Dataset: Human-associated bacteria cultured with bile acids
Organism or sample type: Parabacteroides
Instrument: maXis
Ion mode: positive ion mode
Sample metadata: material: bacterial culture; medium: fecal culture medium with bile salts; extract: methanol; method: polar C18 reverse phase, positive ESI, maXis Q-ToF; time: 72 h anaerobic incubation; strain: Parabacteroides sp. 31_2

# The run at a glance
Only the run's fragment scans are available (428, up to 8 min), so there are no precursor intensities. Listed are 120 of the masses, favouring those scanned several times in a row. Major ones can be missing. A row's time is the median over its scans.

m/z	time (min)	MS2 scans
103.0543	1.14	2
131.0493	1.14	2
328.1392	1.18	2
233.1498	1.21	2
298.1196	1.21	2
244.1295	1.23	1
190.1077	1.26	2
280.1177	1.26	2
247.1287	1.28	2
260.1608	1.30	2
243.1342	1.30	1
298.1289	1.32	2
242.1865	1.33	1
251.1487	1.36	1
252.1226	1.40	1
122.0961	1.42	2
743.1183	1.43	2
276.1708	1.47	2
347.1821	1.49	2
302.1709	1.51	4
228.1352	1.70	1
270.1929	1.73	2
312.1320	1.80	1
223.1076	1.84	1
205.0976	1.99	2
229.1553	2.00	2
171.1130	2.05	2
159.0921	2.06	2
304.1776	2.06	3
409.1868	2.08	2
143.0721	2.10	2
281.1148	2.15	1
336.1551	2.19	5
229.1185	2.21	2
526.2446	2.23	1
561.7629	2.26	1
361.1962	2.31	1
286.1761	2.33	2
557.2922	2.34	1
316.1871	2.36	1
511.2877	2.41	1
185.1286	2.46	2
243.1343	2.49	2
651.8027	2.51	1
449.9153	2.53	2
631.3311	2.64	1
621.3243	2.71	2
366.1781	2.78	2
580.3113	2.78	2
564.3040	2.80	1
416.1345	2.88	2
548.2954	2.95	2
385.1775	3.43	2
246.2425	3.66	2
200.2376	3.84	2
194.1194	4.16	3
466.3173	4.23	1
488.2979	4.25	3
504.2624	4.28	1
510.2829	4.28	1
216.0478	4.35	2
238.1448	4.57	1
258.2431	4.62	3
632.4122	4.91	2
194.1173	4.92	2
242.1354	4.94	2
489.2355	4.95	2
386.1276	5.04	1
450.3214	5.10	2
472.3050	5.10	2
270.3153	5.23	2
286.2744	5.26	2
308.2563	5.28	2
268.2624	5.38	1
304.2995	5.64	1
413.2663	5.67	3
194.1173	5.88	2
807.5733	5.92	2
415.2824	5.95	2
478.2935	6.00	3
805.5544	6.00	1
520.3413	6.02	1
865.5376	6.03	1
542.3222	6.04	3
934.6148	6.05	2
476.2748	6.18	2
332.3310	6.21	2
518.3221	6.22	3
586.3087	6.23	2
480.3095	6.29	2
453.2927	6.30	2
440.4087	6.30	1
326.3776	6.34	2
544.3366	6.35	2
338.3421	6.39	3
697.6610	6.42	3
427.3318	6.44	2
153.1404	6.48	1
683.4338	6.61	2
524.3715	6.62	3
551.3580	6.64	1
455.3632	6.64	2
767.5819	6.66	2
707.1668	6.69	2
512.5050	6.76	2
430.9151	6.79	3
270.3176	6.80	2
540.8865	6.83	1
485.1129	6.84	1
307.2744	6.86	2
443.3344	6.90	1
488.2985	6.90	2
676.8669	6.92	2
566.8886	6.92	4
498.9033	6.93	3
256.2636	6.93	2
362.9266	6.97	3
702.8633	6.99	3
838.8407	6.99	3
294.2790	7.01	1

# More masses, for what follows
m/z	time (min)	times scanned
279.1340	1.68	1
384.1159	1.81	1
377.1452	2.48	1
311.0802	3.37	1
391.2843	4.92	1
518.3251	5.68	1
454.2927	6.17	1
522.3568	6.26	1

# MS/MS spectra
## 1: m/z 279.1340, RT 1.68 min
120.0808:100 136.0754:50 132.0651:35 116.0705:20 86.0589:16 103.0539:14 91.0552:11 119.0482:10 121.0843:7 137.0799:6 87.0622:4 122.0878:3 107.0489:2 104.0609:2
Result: [M+H]+ of C14H18N2O4; a weak lead is tyrosyl-proline, NC(Cc1ccc(O)cc1)C(=O)N1CCCC1C(=O)O or something close to it. Class: Carboxylic acids and derivatives.
Peak formulas, by exact mass:
  m/z 91.0552 C7H7+
  m/z 103.0539 C8H7+
  m/z 116.0705 C5H10NO2+
  m/z 119.0482 C8H7O+
  m/z 120.0808 C8H10N+
  m/z 132.0651 C5H10NO3+
  m/z 136.0754 C8H10NO+

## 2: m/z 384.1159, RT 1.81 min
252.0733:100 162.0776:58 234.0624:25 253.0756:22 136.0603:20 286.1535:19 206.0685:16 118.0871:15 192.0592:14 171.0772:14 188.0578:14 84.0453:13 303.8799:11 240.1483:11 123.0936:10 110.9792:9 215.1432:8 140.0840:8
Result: [M+H]+ of C14H17N5O8; a weak lead is S-N6-succinyladenosine, O=C(O)CC(Nc1ncnc2c1ncn2C1OC(CO)C(O)C1O)C(=O)O or something close to it.
Ranked candidates for C14H17N5O8 [M+H]+:
  47% S-N6-succinyladenosine, O=C(O)CC(Nc1ncnc2c1ncn2C1OC(CO)C(O)C1O)C(=O)O
  53% other
Peak formulas, by exact mass:
  m/z 84.0453 C4H6NO+
  m/z 118.0871 C5H12NO2+
  m/z 136.0603 C4H10NO4+
  m/z 162.0776 C7H8N5+
  m/z 171.0772 C7H11N2O3+
  m/z 188.0578 C10H8N2O2+•
  m/z 206.0685 C10H10N2O3+•
  m/z 234.0624 C9H8N5O3+
  m/z 252.0733 C9H10N5O4+

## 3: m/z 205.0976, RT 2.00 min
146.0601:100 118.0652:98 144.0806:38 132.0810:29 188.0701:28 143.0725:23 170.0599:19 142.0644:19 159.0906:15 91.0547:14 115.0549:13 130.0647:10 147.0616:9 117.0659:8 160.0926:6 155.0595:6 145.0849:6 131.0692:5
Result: [M+H]+, C11H12N2O2, NC(Cc1c[nH]c2ccccc12)C(=O)O, Tryptophan [level 2]. (Organoheterocyclic compounds / Indoles and derivatives).
Peak formulas, by exact mass:
  m/z 91.0547 C7H7+
  m/z 115.0549 C9H7+ loss of C2H6N2O2
  m/z 117.0659 C4H9N2O2+ loss of C7H4
  m/z 118.0652 C8H8N+ loss of C3H5NO2
  m/z 130.0647 C9H8N+ indolylmethyl (quinolinium)
  m/z 132.0810 C9H10N+ loss of C2H3NO2
  m/z 142.0644 C10H8N+ loss of CH5NO2
  m/z 143.0725 C10H9N+•
  m/z 144.0806 C10H10N+ loss of CH3NO2
  m/z 146.0601 C9H8NO+ loss of C2H5NO
  m/z 170.0599 C11H8NO+ loss of H2O + NH3
  m/z 188.0701 C11H10NO2+ loss of NH3

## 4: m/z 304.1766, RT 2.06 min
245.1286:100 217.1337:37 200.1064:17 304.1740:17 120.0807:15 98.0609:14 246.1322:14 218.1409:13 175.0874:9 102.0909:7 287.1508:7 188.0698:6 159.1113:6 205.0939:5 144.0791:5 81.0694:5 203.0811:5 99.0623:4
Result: [M+H]+ of C15H21N5O2; probably N=C(N)NCCCC1NC(=O)C(Cc2ccccc2)NC1=O or a near isomer. Class: Carboxylic acids and derivatives.
Peak formulas, by exact mass:
  m/z 81.0694 C6H9+
  m/z 98.0609 C5H8NO+
  m/z 102.0909 C5H12NO+
  m/z 120.0807 C8H10N+
  m/z 175.0874 C10H11N2O+
  m/z 188.0698 C11H10NO2+
  m/z 200.1064 C13H14NO+
  m/z 203.0811 C11H11N2O2+
  m/z 217.1337 C13H17N2O+ loss of C2H5N3O
  m/z 218.1409 C11H16N5+ loss of C4H6O2
  m/z 245.1286 C14H17N2O2+ loss of CH5N3
  m/z 287.1508 C15H19N4O2+ loss of NH3
  m/z 304.1740 C15H22N5O2+ precursor

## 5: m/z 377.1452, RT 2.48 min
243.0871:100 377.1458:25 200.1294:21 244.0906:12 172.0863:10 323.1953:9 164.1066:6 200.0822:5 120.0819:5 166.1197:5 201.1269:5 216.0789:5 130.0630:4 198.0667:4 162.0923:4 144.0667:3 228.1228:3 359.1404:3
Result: Likely Riboflavin, Cc1cc2nc3c(=O)[nH]c(=O)nc-3n(CC(O)C(O)C(O)CO)c2cc1C (C17H20N4O6, [M+H]+). Class: Pteridines and derivatives.
Ranked candidates for C17H20N4O6 [M+H]+:
  87% Riboflavin, Cc1cc2nc3c(=O)[nH]c(=O)nc-3n(CC(O)C(O)C(O)CO)c2cc1C
  13% other
Peak formulas, by exact mass:
  m/z 164.1066 C10H14NO+
  m/z 172.0863 C10H10N3+
  m/z 200.0822 C11H10N3O+
  m/z 201.1269 C14H17O+
  m/z 377.1458 C17H21N4O6+ precursor

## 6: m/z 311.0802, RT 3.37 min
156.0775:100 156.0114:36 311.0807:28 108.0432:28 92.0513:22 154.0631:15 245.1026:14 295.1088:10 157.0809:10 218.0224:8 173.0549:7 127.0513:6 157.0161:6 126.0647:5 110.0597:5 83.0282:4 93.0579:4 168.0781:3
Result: Likely Sulfadimethoxine, COc1cc(NS(=O)(=O)c2ccc(N)cc2)nc(OC)n1 (C12H14N4O4S, [M+H]+). Class: Benzene and substituted derivatives.
Ranked candidates for C12H14N4O4S [M+H]+:
  77% Sulfadimethoxine, COc1cc(NS(=O)(=O)c2ccc(N)cc2)nc(OC)n1
  9% sulphamoprine, COc1cc(OC)nc(NS(=O)(=O)c2ccc(N)cc2)n1
  5% Sulfadoxine, COc1ncnc(NS(=O)(=O)c2ccc(N)cc2)c1OC
  9% other
Peak formulas, by exact mass:
  m/z 108.0432 C4H4N4+•
  m/z 110.0597 C6H8NO+
  m/z 154.0631 C8H10O3+•
  m/z 156.0114 C6H6NO2S+
  m/z 156.0775 C6H10N3O2+
  m/z 173.0549 C6H9N2O4+
  m/z 218.0224 C6H8N3O4S+ loss of C6H7N
  m/z 245.1026 C12H13N4O2+ loss of H2O2S
  m/z 311.0807 C12H15N4O4S+ precursor

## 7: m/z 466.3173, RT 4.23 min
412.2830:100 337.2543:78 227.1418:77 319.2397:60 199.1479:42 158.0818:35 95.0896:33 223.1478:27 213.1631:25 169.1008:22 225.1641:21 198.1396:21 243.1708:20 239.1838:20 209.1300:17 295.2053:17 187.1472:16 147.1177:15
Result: Likely glycocholic acid, CC(CCC(=O)NCC(=O)O)C1CCC2C3C(O)CC4CC(O)CCC4(C)C3CC(O)C12C (C26H43NO6, [M+H]+).

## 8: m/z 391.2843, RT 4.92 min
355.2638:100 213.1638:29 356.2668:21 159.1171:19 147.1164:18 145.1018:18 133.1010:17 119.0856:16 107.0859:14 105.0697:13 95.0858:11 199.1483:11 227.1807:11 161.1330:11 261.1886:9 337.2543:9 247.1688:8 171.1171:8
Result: Level 2: cholic acid | C24H40O5 | [M+H-H2O]+ | CC(CCC(=O)O)C1CCC2C3C(O)CC4CC(O)CCC4(C)C3CC(O)C12C Could also be CC(CCC(=O)O)C1CCC2(O)C3C(O)CC4CC(O)CCC4(C)C3CCC12C. Compound class: Lipids and lipid-like molecules / Steroids and steroid derivatives.
Peak formulas, by exact mass:
  m/z 95.0858 C7H11+
  m/z 105.0697 C8H9+
  m/z 107.0859 C8H11+
  m/z 119.0856 C9H11+
  m/z 133.1010 C10H13+
  m/z 145.1018 C11H13+
  m/z 147.1164 C11H15+
  m/z 159.1171 C12H15+
  m/z 161.1330 C12H17+
  m/z 171.1171 C13H15+
  m/z 199.1483 C15H19+
  m/z 213.1638 C16H21+
  m/z 247.1688 C16H23O2+
  m/z 355.2638 C24H35O2+ loss of 2 H2O

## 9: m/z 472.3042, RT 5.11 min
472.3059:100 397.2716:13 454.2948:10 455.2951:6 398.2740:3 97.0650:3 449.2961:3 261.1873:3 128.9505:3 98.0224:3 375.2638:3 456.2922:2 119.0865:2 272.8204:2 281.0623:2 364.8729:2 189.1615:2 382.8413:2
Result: [M+Na]+ of C26H43NO5; a weak lead is glycodeoxycholic acid, CC(CCC(=O)NCC(=O)O)C1CCC2C3CCC4CC(O)CCC4(C)C3CC(O)C12C or something close to it.

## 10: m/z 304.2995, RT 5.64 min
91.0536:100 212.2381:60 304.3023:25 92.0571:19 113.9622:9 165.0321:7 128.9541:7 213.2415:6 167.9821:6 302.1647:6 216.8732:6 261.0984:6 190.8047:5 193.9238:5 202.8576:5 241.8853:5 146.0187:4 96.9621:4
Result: [M]+ of C21H38N; probably Benzododecinium, CCCCCCCCCCCC[N+](C)(C)Cc1ccccc1 or a near isomer. Class: Benzene and substituted derivatives. A better scan would help confirm this.
Peak formulas, by exact mass:
  m/z 91.0536 C7H7+
  m/z 212.2381 C14H30N+ loss of C7H8
  m/z 304.3023 C21H38N+ precursor

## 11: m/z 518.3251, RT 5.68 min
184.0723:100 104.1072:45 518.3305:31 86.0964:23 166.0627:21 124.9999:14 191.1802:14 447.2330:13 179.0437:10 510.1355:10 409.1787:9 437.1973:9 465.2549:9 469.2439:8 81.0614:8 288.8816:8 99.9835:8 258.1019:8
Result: lysophosphatidylcholine; LPC 18:3; C26H48NO7P; [M+H]+. Double-bond position and branching are not determined.
Peak formulas, by exact mass:
  m/z 86.0964 C5H12N+
  m/z 104.1072 C5H14NO+
  m/z 124.9999 C2H6O4P+
  m/z 166.0627 C5H13NO3P+
  m/z 191.1802 C14H23+

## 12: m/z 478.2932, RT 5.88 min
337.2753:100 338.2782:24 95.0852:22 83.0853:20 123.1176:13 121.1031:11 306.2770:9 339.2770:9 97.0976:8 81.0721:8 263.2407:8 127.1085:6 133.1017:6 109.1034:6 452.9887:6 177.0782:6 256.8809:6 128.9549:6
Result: Fragments are those of a lysophosphatidylethanolamine. Mass fits LPE 18:2, C23H44NO7P, as [M+H]+.
Peak formulas, by exact mass:
  m/z 83.0853 C6H11+
  m/z 95.0852 C7H11+
  m/z 123.1176 C9H15+
  m/z 133.1017 C10H13+

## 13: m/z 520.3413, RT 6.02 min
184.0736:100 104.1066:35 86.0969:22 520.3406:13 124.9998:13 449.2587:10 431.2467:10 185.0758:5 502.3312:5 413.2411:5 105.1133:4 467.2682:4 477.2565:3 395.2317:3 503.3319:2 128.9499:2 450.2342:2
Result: Fragments are those of a lysophosphatidylcholine. Mass fits LPC 18:2, C26H50NO7P, as [M+H]+.
Peak formulas, by exact mass:
  m/z 86.0969 C5H12N+
  m/z 104.1066 C5H14NO+
  m/z 124.9998 C2H6O4P+
  m/z 184.0736 C5H15NO4P+
  m/z 520.3406 C26H51NO7P+ precursor

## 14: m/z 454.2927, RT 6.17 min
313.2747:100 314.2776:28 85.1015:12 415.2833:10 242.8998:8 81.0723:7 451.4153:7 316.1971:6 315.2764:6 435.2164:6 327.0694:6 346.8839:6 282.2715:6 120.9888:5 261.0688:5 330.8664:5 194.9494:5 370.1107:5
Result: Lipid: LPE 16:0 (C21H44NO7P, [M+H]+). Branching and the place of the chain on the backbone are not determined.
Peak formulas, by exact mass:
  m/z 85.1015 C6H13+
  m/z 313.2747 C19H37O3+
  m/z 415.2833 C19H44O7P+ loss of C2HN

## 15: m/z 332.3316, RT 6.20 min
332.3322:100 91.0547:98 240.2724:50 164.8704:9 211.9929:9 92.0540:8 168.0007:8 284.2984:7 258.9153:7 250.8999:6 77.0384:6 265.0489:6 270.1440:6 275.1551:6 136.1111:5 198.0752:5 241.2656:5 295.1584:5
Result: [M]+ of C23H42N; a weak lead is Benzyl-dimethyl-tetradecylammonium, CCCCCCCCCCCCCC[N+](C)(C)Cc1ccccc1 or something close to it. Class: Benzene and substituted derivatives.
Peak formulas, by exact mass:
  m/z 77.0384 C6H5+
  m/z 91.0547 C7H7+
  m/z 136.1111 C9H14N+
  m/z 332.3322 C23H42N+ precursor

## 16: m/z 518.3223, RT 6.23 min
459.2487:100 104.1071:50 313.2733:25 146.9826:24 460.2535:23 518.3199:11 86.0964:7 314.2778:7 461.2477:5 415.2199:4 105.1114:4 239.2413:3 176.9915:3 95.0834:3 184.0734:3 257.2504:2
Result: Lipid LPC 16:0 (C24H50NO7P, [M+Na]+), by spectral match. Compound class: lysophosphatidylcholine.
Peak formulas, by exact mass:
  m/z 86.0964 C5H12N+
  m/z 104.1071 C5H14NO+
  m/z 146.9826 C2H5NaO4P+
  m/z 176.9915 C3H7NaO5P+
  m/z 313.2733 C19H37O3+
  m/z 459.2487 C21H41NaO7P+ loss of C3H9N
  m/z 518.3199 C24H50NNaO7P+ precursor

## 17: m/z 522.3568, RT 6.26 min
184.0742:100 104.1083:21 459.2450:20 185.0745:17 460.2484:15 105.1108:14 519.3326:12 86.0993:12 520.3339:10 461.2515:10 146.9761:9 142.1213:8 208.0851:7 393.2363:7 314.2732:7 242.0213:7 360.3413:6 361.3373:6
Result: [M+H]+ of LPC 18:1, C26H52NO7P (rule-based lipid annotation).
Peak formulas, by exact mass:
  m/z 184.0742 C5H15NO4P+

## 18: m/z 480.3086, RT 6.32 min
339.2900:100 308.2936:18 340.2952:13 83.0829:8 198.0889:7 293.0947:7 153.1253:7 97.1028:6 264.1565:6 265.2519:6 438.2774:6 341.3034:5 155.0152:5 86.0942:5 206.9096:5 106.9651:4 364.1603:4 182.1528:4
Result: lysophosphatidylethanolamine; LPE 18:1; C23H46NO7P; [M+H]+.
Peak formulas, by exact mass:
  m/z 198.0889 C6H17NO4P+
  m/z 265.2519 C18H33O+
  m/z 308.2936 C20H38NO+
  m/z 339.2900 C21H39O3+

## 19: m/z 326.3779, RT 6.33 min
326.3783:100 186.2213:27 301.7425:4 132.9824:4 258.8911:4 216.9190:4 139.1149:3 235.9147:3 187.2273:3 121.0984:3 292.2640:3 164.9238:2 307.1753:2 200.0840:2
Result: [M]+ of C22H48N; a weak lead is Didecyl-dimethylammonium, CCCCCCCCCC[N+](C)(C)CCCCCCCCCC or something close to it. Class: Organonitrogen compounds.
Ranked candidates for C22H48N [M]+:
  34% Didecyl-dimethylammonium, CCCCCCCCCC[N+](C)(C)CCCCCCCCCC
  66% other
Peak formulas, by exact mass:
  m/z 186.2213 C12H28N+
  m/z 326.3783 C22H48N+ precursor

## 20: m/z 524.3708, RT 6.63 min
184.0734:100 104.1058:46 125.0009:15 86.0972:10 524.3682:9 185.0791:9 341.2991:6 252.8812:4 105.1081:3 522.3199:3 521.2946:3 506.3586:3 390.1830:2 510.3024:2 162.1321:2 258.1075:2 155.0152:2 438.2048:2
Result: LPC 18:0, C26H54NO7P, [M+H]+; lysophosphatidylcholine by its class-specific fragments.
Peak formulas, by exact mass:
  m/z 86.0972 C5H12N+
  m/z 184.0734 C5H15NO4P+
  m/z 524.3682 C26H55NO7P+ precursor

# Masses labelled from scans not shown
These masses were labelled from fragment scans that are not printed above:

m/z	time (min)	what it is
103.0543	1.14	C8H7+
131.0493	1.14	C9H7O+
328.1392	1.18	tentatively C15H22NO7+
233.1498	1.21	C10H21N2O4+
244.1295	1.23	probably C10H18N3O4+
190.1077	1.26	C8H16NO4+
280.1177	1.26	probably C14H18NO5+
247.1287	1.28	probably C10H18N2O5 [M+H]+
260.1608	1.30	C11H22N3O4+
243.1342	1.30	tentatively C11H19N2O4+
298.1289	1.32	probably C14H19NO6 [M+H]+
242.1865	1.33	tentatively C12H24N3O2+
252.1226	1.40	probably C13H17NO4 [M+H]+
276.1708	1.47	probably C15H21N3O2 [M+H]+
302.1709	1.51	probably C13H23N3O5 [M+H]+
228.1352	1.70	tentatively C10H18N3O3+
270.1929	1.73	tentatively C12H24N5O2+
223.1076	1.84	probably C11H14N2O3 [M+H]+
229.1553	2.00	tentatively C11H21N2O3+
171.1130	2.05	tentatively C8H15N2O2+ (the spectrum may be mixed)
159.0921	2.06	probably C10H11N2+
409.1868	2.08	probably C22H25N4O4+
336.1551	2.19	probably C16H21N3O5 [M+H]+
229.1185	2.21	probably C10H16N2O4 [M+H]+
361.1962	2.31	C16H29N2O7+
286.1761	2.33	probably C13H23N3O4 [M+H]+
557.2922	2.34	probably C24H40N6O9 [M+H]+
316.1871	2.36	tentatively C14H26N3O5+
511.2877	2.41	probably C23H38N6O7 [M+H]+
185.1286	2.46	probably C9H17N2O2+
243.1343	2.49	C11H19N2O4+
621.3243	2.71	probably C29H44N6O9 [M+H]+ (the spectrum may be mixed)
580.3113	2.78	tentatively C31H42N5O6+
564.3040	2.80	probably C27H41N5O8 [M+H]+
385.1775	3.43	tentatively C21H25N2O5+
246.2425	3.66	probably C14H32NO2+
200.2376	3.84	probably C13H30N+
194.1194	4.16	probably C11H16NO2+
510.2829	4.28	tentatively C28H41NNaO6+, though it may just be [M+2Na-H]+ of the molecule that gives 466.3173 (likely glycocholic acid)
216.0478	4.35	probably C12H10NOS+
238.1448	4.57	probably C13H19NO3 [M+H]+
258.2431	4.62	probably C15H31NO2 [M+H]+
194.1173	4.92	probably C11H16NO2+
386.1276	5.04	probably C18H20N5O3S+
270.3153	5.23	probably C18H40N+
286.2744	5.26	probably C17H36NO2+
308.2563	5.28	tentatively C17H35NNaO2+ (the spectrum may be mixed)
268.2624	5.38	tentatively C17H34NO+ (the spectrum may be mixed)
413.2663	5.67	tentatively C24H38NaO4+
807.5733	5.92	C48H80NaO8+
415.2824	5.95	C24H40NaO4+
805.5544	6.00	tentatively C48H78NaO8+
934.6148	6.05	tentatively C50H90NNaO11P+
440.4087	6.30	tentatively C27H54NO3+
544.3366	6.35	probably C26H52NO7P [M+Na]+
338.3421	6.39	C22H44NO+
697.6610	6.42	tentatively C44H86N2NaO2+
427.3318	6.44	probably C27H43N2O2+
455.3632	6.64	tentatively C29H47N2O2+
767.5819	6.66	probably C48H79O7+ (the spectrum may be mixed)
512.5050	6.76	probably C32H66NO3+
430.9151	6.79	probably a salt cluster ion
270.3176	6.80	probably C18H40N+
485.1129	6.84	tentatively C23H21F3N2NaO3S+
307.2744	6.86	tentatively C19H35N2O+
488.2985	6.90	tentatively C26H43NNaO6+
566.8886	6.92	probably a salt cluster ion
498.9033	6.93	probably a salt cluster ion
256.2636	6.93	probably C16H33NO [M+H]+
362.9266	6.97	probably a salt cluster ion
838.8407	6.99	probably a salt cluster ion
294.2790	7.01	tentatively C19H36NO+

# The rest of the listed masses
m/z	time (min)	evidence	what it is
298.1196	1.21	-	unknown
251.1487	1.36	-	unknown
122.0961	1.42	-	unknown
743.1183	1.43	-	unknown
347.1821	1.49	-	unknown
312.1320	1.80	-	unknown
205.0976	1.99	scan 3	putatively Tryptophan, C11H12N2O2 [M+H]+
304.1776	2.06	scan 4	likely N=C(N)NCCCC1NC(=O)C(Cc2ccccc2)NC1=O or an isomer, C15H21N5O2 [M+H]+
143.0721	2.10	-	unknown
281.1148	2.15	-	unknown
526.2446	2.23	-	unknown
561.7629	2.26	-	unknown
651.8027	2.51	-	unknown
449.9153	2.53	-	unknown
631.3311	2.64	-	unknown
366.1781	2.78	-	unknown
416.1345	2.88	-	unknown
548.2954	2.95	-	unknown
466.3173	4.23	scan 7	likely glycocholic acid, C26H43NO6 [M+H]+
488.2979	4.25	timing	probably [M+Na]+ of the molecule that gives 466.3173 (likely glycocholic acid)
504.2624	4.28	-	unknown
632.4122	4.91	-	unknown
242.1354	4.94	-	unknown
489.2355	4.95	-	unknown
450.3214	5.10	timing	probably [M+H]+ of the molecule that gives 472.3050 (tentatively glycodeoxycholic acid or an isomer)
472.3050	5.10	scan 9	tentatively glycodeoxycholic acid or an isomer, C26H43NO5 [M+Na]+
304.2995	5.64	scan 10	likely Benzododecinium or an isomer, C21H38N [M]+, usually a lab contaminant
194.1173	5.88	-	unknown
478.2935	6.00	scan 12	LPE 18:2, C23H44NO7P [M+H]+
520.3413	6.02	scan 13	LPC 18:2, C26H50NO7P [M+H]+
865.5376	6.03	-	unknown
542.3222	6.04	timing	probably [M+Na]+ of the molecule that gives 520.3413 (LPC 18:2)
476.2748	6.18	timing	probably [M+Na]+ of the molecule that gives 454.2927 (LPE 16:0)
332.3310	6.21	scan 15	tentatively Benzyl-dimethyl-tetradecylammonium or an isomer, C23H42N [M]+, usually a lab contaminant
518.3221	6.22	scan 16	putatively LPC 16:0, C24H50NO7P [M+Na]+
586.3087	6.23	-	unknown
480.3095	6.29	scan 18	LPE 18:1, C23H46NO7P [M+H]+
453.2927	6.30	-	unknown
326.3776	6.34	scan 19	tentatively Didecyl-dimethylammonium or an isomer, C22H48N [M]+, usually a lab contaminant
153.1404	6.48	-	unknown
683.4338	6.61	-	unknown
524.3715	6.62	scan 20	LPC 18:0, C26H54NO7P [M+H]+
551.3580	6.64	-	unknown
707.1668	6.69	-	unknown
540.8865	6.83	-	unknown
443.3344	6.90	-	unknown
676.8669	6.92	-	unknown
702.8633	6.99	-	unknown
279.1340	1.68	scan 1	tentatively tyrosyl-proline or an isomer, C14H18N2O4 [M+H]+
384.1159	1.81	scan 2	tentatively S-N6-succinyladenosine or an isomer, C14H17N5O8 [M+H]+
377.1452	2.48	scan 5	likely Riboflavin, C17H20N4O6 [M+H]+
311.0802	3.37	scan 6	likely Sulfadimethoxine, C12H14N4O4S [M+H]+, often an added standard
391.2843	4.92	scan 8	putatively cholic acid or an isomer, C24H40O5 [M+H-H2O]+
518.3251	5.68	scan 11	LPC 18:3, C26H48NO7P [M+H]+
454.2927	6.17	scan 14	LPE 16:0, C21H44NO7P [M+H]+
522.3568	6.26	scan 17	LPC 18:1, C26H52NO7P [M+H]+

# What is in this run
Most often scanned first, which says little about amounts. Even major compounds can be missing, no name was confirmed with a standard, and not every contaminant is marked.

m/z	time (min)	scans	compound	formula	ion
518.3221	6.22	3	putatively LPC 16:0	C24H50NO7P	[M+Na]+
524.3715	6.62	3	LPC 18:0	C26H54NO7P	[M+H]+
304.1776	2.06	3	likely N=C(N)NCCCC1NC(=O)C(Cc2ccccc2)NC1=O or an isomer	C15H21N5O2	[M+H]+
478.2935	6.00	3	LPE 18:2	C23H44NO7P	[M+H]+
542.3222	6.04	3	LPC 18:2	C26H50NO7P	probably [M+Na]+
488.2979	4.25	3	likely glycocholic acid	C26H43NO6	probably [M+Na]+
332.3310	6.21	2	tentatively Benzyl-dimethyl-tetradecylammonium or an isomer, usually a lab contaminant	C23H42N	[M]+
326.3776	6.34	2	tentatively Didecyl-dimethylammonium or an isomer, usually a lab contaminant	C22H48N	[M]+
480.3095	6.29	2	LPE 18:1	C23H46NO7P	[M+H]+
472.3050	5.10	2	tentatively glycodeoxycholic acid or an isomer	C26H43NO5	[M+Na]+
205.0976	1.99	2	putatively Tryptophan	C11H12N2O2	[M+H]+
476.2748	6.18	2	LPE 16:0	C21H44NO7P	probably [M+Na]+
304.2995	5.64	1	likely Benzododecinium or an isomer, usually a lab contaminant	C21H38N	[M]+
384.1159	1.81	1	tentatively S-N6-succinyladenosine or an isomer	C14H17N5O8	[M+H]+
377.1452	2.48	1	likely Riboflavin	C17H20N4O6	[M+H]+
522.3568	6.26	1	LPC 18:1	C26H52NO7P	[M+H]+
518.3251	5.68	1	LPC 18:3	C26H48NO7P	[M+H]+
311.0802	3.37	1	likely Sulfadimethoxine, often an added standard	C12H14N4O4S	[M+H]+
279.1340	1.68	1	tentatively tyrosyl-proline or an isomer	C14H18N2O4	[M+H]+
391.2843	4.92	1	putatively cholic acid or an isomer	C24H40O5	[M+H-H2O]+